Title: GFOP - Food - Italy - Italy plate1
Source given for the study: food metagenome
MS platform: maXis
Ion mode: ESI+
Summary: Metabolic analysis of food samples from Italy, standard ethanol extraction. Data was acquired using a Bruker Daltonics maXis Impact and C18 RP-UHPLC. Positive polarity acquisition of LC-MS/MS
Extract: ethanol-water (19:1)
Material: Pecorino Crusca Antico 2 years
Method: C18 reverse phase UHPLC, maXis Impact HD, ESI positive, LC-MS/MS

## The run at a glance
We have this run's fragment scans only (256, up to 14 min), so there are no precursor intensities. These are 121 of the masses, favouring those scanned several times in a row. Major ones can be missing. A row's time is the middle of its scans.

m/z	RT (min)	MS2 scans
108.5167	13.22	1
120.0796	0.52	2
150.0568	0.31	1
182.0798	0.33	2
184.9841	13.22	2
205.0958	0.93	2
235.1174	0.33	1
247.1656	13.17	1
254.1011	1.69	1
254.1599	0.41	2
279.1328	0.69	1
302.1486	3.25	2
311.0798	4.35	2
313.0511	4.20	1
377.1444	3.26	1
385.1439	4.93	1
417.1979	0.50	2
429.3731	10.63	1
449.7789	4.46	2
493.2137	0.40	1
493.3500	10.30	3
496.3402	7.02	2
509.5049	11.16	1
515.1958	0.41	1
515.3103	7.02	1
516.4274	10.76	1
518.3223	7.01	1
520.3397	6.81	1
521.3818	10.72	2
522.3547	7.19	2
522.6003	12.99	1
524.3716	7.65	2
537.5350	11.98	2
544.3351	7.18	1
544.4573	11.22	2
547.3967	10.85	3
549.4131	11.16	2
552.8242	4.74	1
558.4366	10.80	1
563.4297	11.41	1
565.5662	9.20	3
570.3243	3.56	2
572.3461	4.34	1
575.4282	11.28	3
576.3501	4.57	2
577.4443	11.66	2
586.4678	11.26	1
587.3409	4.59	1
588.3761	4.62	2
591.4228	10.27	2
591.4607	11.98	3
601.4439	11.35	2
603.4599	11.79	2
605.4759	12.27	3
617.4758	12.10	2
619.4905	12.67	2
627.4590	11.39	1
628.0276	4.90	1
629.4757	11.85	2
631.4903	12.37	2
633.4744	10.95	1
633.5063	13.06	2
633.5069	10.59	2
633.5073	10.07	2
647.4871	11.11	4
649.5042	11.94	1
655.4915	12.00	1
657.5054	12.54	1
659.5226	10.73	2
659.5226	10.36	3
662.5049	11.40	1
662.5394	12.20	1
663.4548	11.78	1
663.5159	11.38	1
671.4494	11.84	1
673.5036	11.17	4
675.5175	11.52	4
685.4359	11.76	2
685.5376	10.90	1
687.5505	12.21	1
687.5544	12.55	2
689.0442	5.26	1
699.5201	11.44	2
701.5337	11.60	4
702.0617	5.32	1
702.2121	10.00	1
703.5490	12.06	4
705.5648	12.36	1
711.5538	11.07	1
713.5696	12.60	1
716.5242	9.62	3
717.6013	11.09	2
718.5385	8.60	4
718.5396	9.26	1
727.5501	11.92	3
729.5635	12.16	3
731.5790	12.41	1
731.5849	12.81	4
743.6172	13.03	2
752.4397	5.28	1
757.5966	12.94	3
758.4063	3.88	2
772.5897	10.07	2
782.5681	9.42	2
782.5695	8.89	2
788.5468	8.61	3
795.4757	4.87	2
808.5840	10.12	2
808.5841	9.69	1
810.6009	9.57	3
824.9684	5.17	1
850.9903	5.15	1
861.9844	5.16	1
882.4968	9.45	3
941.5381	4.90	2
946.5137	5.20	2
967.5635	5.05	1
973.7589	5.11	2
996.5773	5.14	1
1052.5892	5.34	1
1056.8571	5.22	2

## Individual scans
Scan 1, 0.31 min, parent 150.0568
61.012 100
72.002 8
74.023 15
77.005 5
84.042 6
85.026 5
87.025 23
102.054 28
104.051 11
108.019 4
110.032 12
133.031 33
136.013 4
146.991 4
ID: [M+H]+ of C5H11NO2S; best candidate, uncertain: Methionine, CSCCC(N)C(=O)O. This scan alone may not settle the call. (p = 0.68).
Annotated peaks:
61.012 = C2H5S+ (loss of C3H7NO2)
74.023 = C2H4NO2+ (loss of C3H8S)
77.005 = C2H5OS+ (loss of C3H7NO)
84.042 = C4H6NO+
87.025 = C4H7S+ (loss of CH5NO2)
102.054 = C4H8NO2+ (loss of CH4S)
104.051 = C4H10NS+ (loss of CH2O2)
133.031 = C5H9O2S+ (loss of NH3)
Ranked candidates for C5H11NO2S [M+H]+:
0.68 Methionine, CSCCC(N)C(=O)O
0.32 none of these

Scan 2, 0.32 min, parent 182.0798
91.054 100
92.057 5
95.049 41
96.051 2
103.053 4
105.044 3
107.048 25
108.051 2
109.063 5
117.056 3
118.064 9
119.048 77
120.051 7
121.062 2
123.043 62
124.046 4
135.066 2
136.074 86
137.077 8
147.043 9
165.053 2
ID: Level 2: Tyrosine | C9H11NO3 | [M+H]+ | NC(Cc1ccc(O)cc1)C(=O)O.
Annotated peaks:
91.054 = C7H7+ benzyl/tropylium
95.049 = C6H7O+ (*c1ccc(O)cc1)
103.053 = C8H7+ (loss of CH5NO3)
107.048 = C7H7O+ hydroxybenzyl
109.063 = C7H9O+ (*Cc1ccc(O)cc1)
118.064 = C8H8N+ (loss of CH2O2 + H2O)
119.048 = C8H7O+ (loss of CH5NO2)
121.062 = C8H9O+ (loss of CH3NO2)
123.043 = C7H7O2+ (loss of C2H5NO)
136.074 = C8H10NO+ tyrosine immonium
147.043 = C9H7O2+ (loss of H2O + NH3)
165.053 = C9H9O3+ (loss of NH3)

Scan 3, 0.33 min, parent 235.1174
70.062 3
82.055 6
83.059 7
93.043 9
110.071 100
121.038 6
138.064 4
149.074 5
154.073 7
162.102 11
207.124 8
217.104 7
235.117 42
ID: Neutral formula C11H14N4O2 ([M+H]+); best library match Cyclo(his-pro), SMILES O=C1NC(Cc2cnc[nH]2)C(=O)N2CCCC12.
Annotated peaks:
83.059 = C4H7N2+
93.043 = C5H5N2+
110.071 = C5H8N3+
121.038 = C6H5N2O+
138.064 = C6H8N3O+ (loss of C5H7NO)
162.102 = C9H12N3+ (loss of C2H3NO2)
207.124 = C10H15N4O+ (loss of CO)
235.117 = precursor

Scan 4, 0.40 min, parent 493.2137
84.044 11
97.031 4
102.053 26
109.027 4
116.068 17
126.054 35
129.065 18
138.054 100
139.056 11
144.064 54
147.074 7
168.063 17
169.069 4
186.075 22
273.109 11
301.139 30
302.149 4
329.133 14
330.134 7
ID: [M+H]+ of C19H32N4O11; a weak lead is (NAM)-Aq, CC(=O)NC1C(O)OC(CO)C(O)C1OC(C)C(=O)NC(C)C(=O)NC(CCC(=O)O)C(N)=O or something close to it. (p = 0.54).
Annotated peaks:
84.044 = C4H6NO+
102.053 = C4H8NO2+
126.054 = C6H8NO2+
129.065 = C5H9N2O2+
138.054 = C7H8NO2+
144.064 = C6H10NO3+
147.074 = C5H11N2O3+
168.063 = C8H10NO3+
186.075 = C8H12NO4+
302.149 = C16H20N3O3+
329.133 = C14H21N2O7+
Ranked candidates for C19H32N4O11 [M+H]+:
0.30 (NAM)-Aq, CC(=O)NC1C(O)OC(CO)C(O)C1OC(C)C(=O)NC(C)C(=O)NC(CCC(=O)O)C(N)=O
0.16 N-Acetylmuramyl-L-alanyl-L-isoglutamine, CC(=O)N(C(C)C(=O)NC(CCC(=O)O)C(N)=O)C1OC(CO)C(O)C(OC(C)C(=O)O)C1N
0.06 CC(=O)NC(C=O)C(OC(C)C(=O)NC(C)C(=O)NC(CCC(=O)O)C(N)=O)C(O)C(O)CO
0.03 CNC(=O)C(OC(C(C=O)NC(C)=O)C(O)C(O)CO)C(C)C(=O)NC(CCC(=O)O)C(N)=O
0.45 none of these

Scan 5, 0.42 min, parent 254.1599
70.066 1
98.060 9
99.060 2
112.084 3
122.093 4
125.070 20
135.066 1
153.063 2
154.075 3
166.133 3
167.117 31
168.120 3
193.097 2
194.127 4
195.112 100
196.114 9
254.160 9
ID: [M+H]+ of C11H19N5O2; a weak lead is Verpacamide A, NC(N)=NCCCC1NC(=O)C2CCCN2C1=O or something close to it. (p = 0.68).
Annotated peaks:
98.060 = C5H8NO+
125.070 = C6H9N2O+
167.117 = C9H15N2O+ (loss of C2H5N3O)
195.112 = C10H15N2O2+ (loss of CH5N3)
254.160 = precursor

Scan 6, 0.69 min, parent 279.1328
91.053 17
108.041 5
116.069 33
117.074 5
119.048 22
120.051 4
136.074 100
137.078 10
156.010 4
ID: Likely tyrosyl-proline, NC(Cc1ccc(O)cc1)C(=O)N1CCCC1C(=O)O or a close isomer (C14H18N2O4, [M+H]+). (p = 0.77).
Annotated peaks:
91.053 = C7H7+
116.069 = C5H10NO2+
119.048 = C8H7O+
136.074 = C8H10NO+

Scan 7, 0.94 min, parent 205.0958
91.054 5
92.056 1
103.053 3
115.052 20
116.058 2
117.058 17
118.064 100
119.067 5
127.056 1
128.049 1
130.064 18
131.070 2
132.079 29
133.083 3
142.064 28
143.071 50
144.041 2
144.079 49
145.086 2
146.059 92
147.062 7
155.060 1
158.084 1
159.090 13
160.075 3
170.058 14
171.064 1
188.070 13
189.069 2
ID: Tryptophan, C11H12N2O2, [M+H]+, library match (level 2). SMILES NC(Cc1c[nH]c2ccccc12)C(=O)O.
Annotated peaks:
91.054 = C7H7+
115.052 = C9H7+ (loss of C2H6N2O2)
118.064 = C8H8N+ (*c1c[nH]c2ccccc12)
130.064 = C9H8N+ indolylmethyl (quinolinium)
132.079 = C9H10N+ (*Cc1c[nH]c2ccccc12)
142.064 = C10H8N+ (loss of CH5NO2)
144.079 = C10H10N+ (loss of CH3NO2)
146.059 = C9H8NO+ (loss of C2H5NO)
159.090 = C10H11N2+ tryptophan immonium
170.058 = C11H8NO+ (loss of H2O + NH3)
188.070 = C11H10NO2+ (loss of NH3)

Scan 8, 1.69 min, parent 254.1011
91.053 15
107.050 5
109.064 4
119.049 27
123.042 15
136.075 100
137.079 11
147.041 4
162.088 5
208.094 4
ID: [M+H]+ of C12H15NO5; best candidate, uncertain: N-Lactoyl-tyrosine (N-Lac-Tyr), CC(O)C(=O)NC(Cc1ccc(O)cc1)C(=O)O. (p = 0.67). Class: Carboxylic acids and derivatives.
Annotated peaks:
91.053 = C7H7+
107.050 = C7H7O+
119.049 = C8H7O+
123.042 = C7H7O2+
136.075 = C8H10NO+
147.041 = C9H7O2+
162.088 = C10H12NO+ (loss of C2H4O4)
Ranked candidates for C12H15NO5 [M+H]+:
0.67 N-Lactoyl-tyrosine (N-Lac-Tyr), CC(O)C(=O)NC(Cc1ccc(O)cc1)C(=O)O
0.33 none of these

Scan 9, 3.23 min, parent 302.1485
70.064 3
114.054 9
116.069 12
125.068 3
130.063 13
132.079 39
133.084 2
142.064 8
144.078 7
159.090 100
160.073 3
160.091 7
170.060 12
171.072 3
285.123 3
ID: Likely trp-pro, NC(Cc1c[nH]c2ccccc12)C(=O)N1CCCC1C(=O)O or a close isomer (C16H19N3O3, [M+H]+). (p = 0.85). Class: Carboxylic acids and derivatives.
Annotated peaks:
114.054 = C5H8NO2+
116.069 = C5H10NO2+
130.063 = C9H8N+
132.079 = C9H10N+
142.064 = C10H8N+
159.090 = C10H11N2+
170.060 = C11H8NO+

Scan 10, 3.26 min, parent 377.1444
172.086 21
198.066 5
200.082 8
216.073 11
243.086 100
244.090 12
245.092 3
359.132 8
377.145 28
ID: C17H20N4O6, seen as [M+H]+. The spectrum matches Riboflavin, Cc1cc2nc3c(=O)[nH]c(=O)nc-3n(CC(O)C(O)C(O)CO)c2cc1C (MSI level 2).
Annotated peaks:
172.086 = C10H10N3+
198.066 = C11H8N3O+
359.132 = C17H19N4O5+ (loss of H2O)
377.145 = precursor

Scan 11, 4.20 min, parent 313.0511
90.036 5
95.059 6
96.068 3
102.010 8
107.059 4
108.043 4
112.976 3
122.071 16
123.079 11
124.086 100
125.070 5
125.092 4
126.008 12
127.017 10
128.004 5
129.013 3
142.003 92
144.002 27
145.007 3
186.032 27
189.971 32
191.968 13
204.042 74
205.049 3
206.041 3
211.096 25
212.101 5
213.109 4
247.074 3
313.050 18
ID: [M+H]+ of C12H13ClN4O2S; best candidate, uncertain: Cc1cc(C)nc(NS(=O)(=O)c2ccc(N)c(Cl)c2)n1. (p = 0.65).
Annotated peaks:
90.036 = C3H8NS+
95.059 = C5H7N2+
123.079 = C8H11O+
124.086 = C6H10N3+
125.070 = C6H9N2O+
126.008 = C6H5ClN+
142.003 = C6H5ClNO+
189.971 = C6H5ClNO2S+
211.096 = C12H11N4+
313.050 = precursor
Ranked candidates for C12H13ClN4O2S [M+H]+:
0.65 Cc1cc(C)nc(NS(=O)(=O)c2ccc(N)c(Cl)c2)n1
0.05 Cc1cc(C)nc(NS(=O)(=O)c2ccc(N)cc2Cl)n1
0.30 none of these

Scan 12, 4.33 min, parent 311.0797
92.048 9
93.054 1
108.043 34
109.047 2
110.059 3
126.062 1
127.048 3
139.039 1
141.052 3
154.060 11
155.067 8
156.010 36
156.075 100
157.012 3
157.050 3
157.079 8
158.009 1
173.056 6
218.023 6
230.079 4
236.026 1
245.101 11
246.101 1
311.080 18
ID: Likely Sulfadimethoxine, COc1cc(NS(=O)(=O)c2ccc(N)cc2)nc(OC)n1 (C12H14N4O4S, [M+H]+). (p = 0.79). Class: Benzene and substituted derivatives.
Annotated peaks:
92.048 = C6H6N+ (*c1ccc(N)cc1)
108.043 = C6H6NO+
154.060 = C6H8N3O2+ (*Nc1cc(OC)nc(OC)n1)
156.010 = C6H6NO2S+ (*S(=O)(=O)c1ccc(N)cc1)
156.075 = C6H10N3O2+ (*Nc1cc(OC)nc(OC)n1)
173.056 = C6H9N2O4+
218.023 = C6H8N3O4S+ (*S(=O)(=O)Nc1cc(OC)nc(OC)n1)
245.101 = C12H13N4O2+ (loss of H2O2S)
311.080 = precursor
Ranked candidates for C12H14N4O4S [M+H]+:
0.79 Sulfadimethoxine, COc1cc(NS(=O)(=O)c2ccc(N)cc2)nc(OC)n1
0.09 sulphamoprine, COc1cc(OC)nc(NS(=O)(=O)c2ccc(N)cc2)n1
0.05 Sulfadoxine, COc1ncnc(NS(=O)(=O)c2ccc(N)cc2)c1OC
0.07 none of these

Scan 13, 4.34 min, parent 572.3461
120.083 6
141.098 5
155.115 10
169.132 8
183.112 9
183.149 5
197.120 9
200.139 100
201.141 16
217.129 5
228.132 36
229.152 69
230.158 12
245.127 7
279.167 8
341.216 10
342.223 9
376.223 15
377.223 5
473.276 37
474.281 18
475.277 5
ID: [M+H]+ of C30H45N5O6; a weak lead is CC(C)CC(NC(=O)C(Cc1ccccc1)NC(=O)C1CCCN1C(=O)C1CCCN1C(=O)C(N)C(C)C)C(=O)O or something close to it. (p = 0.52).
Annotated peaks:
169.132 = C9H17N2O+
183.112 = C9H15N2O2+
183.149 = C10H19N2O+
200.139 = C9H18N3O2+
228.132 = C10H18N3O3+
229.152 = C11H21N2O3+
245.127 = C14H17N2O2+
473.276 = C25H37N4O5+ (loss of C5H9NO)
475.277 = C26H39N2O6+ (loss of C4H7N3)
Ranked candidates for C30H45N5O6 [M+H]+:
0.18 CC(C)CC(NC(=O)C(Cc1ccccc1)NC(=O)C1CCCN1C(=O)C1CCCN1C(=O)C(N)C(C)C)C(=O)O
0.04 CCC(C)C(NC(=O)C(Cc1ccccc1)NC(=O)C1CCCN1C(=O)C1CCCN1C(=O)C(N)C(C)C)C(=O)O (in silico)
0.03 CC(C)CC(NC(=O)C1CCCN1C(=O)C(Cc1ccccc1)NC(=O)C1CCCN1C(=O)C(N)C(C)C)C(=O)O (in silico)
0.75 none of these

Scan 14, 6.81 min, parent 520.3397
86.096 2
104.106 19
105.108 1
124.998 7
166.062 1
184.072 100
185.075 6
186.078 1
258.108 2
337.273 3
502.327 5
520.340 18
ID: LPC 18:2, C26H50NO7P, [M+H]+; lysophosphatidylcholine by its class-specific fragments. The chain is known only by its carbons and double bonds.
Annotated peaks:
104.106 = C5H14NO+
124.998 = C2H6O4P+
502.327 = C26H49NO6P+ (loss of H2O)
520.340 = precursor

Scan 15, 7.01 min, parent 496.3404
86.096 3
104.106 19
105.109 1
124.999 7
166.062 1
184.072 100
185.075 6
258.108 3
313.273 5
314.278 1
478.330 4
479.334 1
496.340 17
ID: LPC 16:0, C24H50NO7P, [M+H]+; lysophosphatidylcholine by its class-specific fragments. The spectrum gives chain length, not branching or attachment site.
Annotated peaks:
104.106 = C5H14NO+
124.999 = C2H6O4P+
313.273 = C19H37O3+
496.340 = precursor

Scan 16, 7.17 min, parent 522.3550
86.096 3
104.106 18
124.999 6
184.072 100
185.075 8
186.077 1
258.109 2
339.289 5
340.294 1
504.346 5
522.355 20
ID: Fragments are those of a lysophosphatidylcholine. Mass fits LPC 18:1, C26H52NO7P, as [M+H]+. Double-bond position and branching are not determined.
Annotated peaks:
104.106 = C5H14NO+
124.999 = C2H6O4P+
184.072 = C5H15NO4P+
339.289 = C21H39O3+
504.346 = C26H51NO6P+ (loss of H2O)
522.355 = precursor

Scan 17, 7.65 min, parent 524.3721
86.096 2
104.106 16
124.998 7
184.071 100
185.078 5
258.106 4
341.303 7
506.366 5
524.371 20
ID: Fragments are those of a lysophosphatidylcholine. Mass fits LPC 18:0, C26H54NO7P, as [M+H]+.
Annotated peaks:
104.106 = C5H14NO+
124.998 = C2H6O4P+
184.071 = C5H15NO4P+
185.078 = C9H13O4+
341.303 = C21H41O3+
524.371 = precursor

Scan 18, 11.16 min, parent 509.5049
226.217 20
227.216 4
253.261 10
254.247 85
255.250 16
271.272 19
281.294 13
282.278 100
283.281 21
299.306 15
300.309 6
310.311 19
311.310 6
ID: [M+H]+ of C32H64N2O2; a weak lead is N-[2-(tetradecanoylamino)ethyl]hexadecanamide, CCCCCCCCCCCCCCCC(=O)NCCNC(=O)CCCCCCCCCCCCC or something close to it. (p = 0.50).
Annotated peaks:
226.217 = C14H28NO+
253.261 = C16H33N2+
254.247 = C16H32NO+
271.272 = C16H35N2O+
281.294 = C18H37N2+
282.278 = C18H36NO+
299.306 = C18H39N2O+
310.311 = C20H40NO+

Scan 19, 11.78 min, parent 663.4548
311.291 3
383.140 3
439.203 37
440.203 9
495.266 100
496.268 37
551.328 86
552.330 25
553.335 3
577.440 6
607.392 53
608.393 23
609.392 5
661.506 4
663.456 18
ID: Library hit: Tris(2,4-di-tert-butylphenyl)phosphate; C42H63O4P; [M+H]+; CC(C)(C)c1ccc(OP(=O)(Oc2ccc(C(C)(C)C)cc2C(C)(C)C)Oc2ccc(C(C)(C)C)cc2C(C)(C)C)c(C(C)(C)C)c1.
Annotated peaks:
383.140 = C22H24O4P+
439.203 = C26H32O4P+
495.266 = C30H40O4P+
551.328 = C34H48O4P+
607.392 = C38H56O4P+ (loss of C4H8)
663.456 = precursor

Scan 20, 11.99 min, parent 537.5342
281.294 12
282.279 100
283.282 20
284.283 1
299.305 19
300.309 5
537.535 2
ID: [M+H]+ of C34H68N2O2; a weak lead is N-[2-(hexadecanoylamino)ethyl]hexadecanamide, CCCCCCCCCCCCCCCC(=O)NCCNC(=O)CCCCCCCCCCCCCCC or something close to it. (p = 0.68).
Annotated peaks:
281.294 = C18H37N2+
282.279 = C18H36NO+
299.305 = C18H39N2O+
537.535 = precursor

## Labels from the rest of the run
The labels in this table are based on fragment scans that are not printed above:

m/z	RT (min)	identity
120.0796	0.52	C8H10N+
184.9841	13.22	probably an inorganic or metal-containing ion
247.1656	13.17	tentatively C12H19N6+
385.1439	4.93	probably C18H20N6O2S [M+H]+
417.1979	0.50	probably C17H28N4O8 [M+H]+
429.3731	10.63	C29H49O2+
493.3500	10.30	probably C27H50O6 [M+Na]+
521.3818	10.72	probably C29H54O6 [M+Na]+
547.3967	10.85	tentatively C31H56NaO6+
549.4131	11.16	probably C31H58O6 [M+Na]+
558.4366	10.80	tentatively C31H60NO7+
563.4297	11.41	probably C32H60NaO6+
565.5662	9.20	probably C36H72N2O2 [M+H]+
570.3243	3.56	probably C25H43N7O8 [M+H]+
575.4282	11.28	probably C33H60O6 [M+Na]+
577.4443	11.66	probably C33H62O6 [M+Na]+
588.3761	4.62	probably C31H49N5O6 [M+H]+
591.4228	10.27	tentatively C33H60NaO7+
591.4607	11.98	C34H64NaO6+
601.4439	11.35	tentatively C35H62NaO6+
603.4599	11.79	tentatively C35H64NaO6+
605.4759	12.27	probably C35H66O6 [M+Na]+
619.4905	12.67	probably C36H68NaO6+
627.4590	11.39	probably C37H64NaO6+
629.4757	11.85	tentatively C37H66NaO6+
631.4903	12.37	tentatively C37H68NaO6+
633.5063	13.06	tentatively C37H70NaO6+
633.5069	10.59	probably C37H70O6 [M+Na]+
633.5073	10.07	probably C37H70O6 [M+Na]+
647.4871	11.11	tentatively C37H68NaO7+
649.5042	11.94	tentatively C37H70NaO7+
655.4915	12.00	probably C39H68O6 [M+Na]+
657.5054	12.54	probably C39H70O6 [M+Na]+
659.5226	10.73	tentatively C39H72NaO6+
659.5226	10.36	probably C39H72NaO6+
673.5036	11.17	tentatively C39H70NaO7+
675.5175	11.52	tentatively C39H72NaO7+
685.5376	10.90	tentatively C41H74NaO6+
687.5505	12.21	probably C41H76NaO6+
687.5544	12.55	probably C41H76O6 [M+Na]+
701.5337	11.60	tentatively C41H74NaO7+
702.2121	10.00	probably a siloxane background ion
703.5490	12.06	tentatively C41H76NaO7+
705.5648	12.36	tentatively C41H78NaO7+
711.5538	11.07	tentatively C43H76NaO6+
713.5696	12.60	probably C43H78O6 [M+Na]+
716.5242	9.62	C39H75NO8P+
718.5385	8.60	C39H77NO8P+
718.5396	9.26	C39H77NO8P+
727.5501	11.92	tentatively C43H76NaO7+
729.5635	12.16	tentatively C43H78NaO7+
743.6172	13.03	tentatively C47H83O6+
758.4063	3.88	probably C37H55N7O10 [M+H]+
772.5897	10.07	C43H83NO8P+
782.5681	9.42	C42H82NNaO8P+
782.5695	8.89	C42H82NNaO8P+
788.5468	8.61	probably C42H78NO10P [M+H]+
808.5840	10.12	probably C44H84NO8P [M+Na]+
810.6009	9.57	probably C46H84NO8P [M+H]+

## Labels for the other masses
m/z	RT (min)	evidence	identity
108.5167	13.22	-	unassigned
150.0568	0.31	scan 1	tentatively Methionine, C5H11NO2S [M+H]+
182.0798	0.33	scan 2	putatively Tyrosine, C9H11NO3 [M+H]+
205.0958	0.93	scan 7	putatively Tryptophan, C11H12N2O2 [M+H]+
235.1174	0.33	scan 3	putatively Cyclo(his-pro), C11H14N4O2 [M+H]+
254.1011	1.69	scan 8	tentatively N-Lactoyl-tyrosine (N-Lac-Tyr), C12H15NO5 [M+H]+
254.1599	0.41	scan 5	tentatively Verpacamide A or an isomer, C11H19N5O2 [M+H]+
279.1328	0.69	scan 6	likely tyrosyl-proline or an isomer, C14H18N2O4 [M+H]+
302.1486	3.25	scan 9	likely trp-pro or an isomer, C16H19N3O3 [M+H]+
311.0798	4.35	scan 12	likely Sulfadimethoxine, C12H14N4O4S [M+H]+, often an added standard
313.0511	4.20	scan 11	tentatively Cc1cc(C)nc(NS(=O)(=O)c2ccc(N)c(Cl)c2)n1, C12H13ClN4O2S [M+H]+, often an added standard
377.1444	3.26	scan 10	putatively Riboflavin, C17H20N4O6 [M+H]+
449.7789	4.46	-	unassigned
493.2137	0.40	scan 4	tentatively (NAM)-Aq or an isomer, C19H32N4O11 [M+H]+
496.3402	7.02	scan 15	LPC 16:0, C24H50NO7P [M+H]+
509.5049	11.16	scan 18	tentatively N-[2-(tetradecanoylamino)ethyl]hexadecanamide or an isomer, C32H64N2O2 [M+H]+, usually a lab contaminant
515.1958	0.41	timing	probably [M+Na]+ of the molecule that gives 493.2137 (tentatively (NAM)-Aq or an isomer)
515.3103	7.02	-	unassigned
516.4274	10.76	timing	probably [M+NH4]+ of the molecule that gives 521.3818 (C29H54O6)
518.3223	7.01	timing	probably [M+Na]+ of the molecule that gives 496.3402 (LPC 16:0)
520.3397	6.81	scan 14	LPC 18:2, C26H50NO7P [M+H]+
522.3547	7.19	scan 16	LPC 18:1, C26H52NO7P [M+H]+
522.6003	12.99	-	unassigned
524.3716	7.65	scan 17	LPC 18:0, C26H54NO7P [M+H]+
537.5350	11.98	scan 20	tentatively N-[2-(hexadecanoylamino)ethyl]hexadecanamide or an isomer, C34H68N2O2 [M+H]+, usually a lab contaminant
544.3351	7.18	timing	probably [M+Na]+ of the molecule that gives 522.3547 (LPC 18:1)
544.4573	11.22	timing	probably [M+NH4]+ of the molecule that gives 549.4131 (C31H58O6)
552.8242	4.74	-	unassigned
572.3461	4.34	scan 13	tentatively CC(C)CC(NC(=O)C(Cc1ccccc1)NC(=O)C1CCCN1C(=O)C1CCCN1C(=O)C(N)C(C)C)C(=O)O or an isomer, C30H45N5O6 [M+H]+
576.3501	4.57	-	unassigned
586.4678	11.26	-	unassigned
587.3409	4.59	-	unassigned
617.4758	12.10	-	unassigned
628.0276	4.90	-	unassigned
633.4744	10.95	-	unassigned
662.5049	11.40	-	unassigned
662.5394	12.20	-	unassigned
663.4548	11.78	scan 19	putatively Tris(2,4-di-tert-butylphenyl)phosphate, C42H63O4P [M+H]+, usually a lab contaminant
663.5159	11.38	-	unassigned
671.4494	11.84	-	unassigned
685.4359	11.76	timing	probably [M+Na]+ of the molecule that gives 663.4548 (putatively Tris(2,4-di-tert-butylphenyl)phosphate), usually a lab contaminant
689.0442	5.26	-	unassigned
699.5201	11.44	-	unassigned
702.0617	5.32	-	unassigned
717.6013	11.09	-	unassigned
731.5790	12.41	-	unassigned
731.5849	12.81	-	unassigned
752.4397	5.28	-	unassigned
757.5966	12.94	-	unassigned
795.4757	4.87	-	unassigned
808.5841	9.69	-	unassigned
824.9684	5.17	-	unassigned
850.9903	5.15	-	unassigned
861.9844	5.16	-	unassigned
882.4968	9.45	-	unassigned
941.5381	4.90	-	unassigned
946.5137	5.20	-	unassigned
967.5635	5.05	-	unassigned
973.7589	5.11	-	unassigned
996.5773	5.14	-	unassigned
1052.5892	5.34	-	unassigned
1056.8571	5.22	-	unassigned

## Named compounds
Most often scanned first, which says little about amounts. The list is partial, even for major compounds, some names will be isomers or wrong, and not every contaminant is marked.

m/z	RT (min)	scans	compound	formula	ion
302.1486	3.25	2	likely trp-pro or an isomer	C16H19N3O3	[M+H]+
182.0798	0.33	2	putatively Tyrosine	C9H11NO3	[M+H]+
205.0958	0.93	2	putatively Tryptophan	C11H12N2O2	[M+H]+
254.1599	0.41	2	tentatively Verpacamide A or an isomer	C11H19N5O2	[M+H]+
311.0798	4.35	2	likely Sulfadimethoxine, often an added standard	C12H14N4O4S	[M+H]+
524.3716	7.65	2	LPC 18:0	C26H54NO7P	[M+H]+
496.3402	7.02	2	LPC 16:0	C24H50NO7P	[M+H]+
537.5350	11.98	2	tentatively N-[2-(hexadecanoylamino)ethyl]hexadecanamide or an isomer, usually a lab contaminant	C34H68N2O2	[M+H]+
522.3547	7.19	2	LPC 18:1	C26H52NO7P	[M+H]+
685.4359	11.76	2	putatively Tris(2,4-di-tert-butylphenyl)phosphate, usually a lab contaminant	C42H63O4P	probably [M+Na]+
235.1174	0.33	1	putatively Cyclo(his-pro)	C11H14N4O2	[M+H]+
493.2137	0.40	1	tentatively (NAM)-Aq or an isomer	C19H32N4O11	[M+H]+
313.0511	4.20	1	tentatively Cc1cc(C)nc(NS(=O)(=O)c2ccc(N)c(Cl)c2)n1, often an added standard	C12H13ClN4O2S	[M+H]+
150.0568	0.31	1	tentatively Methionine	C5H11NO2S	[M+H]+
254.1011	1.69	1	tentatively N-Lactoyl-tyrosine (N-Lac-Tyr)	C12H15NO5	[M+H]+
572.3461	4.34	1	tentatively CC(C)CC(NC(=O)C(Cc1ccccc1)NC(=O)C1CCCN1C(=O)C1CCCN1C(=O)C(N)C(C)C)C(=O)O or an isomer	C30H45N5O6	[M+H]+
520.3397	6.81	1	LPC 18:2	C26H50NO7P	[M+H]+
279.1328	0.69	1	likely tyrosyl-proline or an isomer	C14H18N2O4	[M+H]+
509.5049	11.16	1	tentatively N-[2-(tetradecanoylamino)ethyl]hexadecanamide or an isomer, usually a lab contaminant	C32H64N2O2	[M+H]+
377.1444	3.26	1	putatively Riboflavin	C17H20N4O6	[M+H]+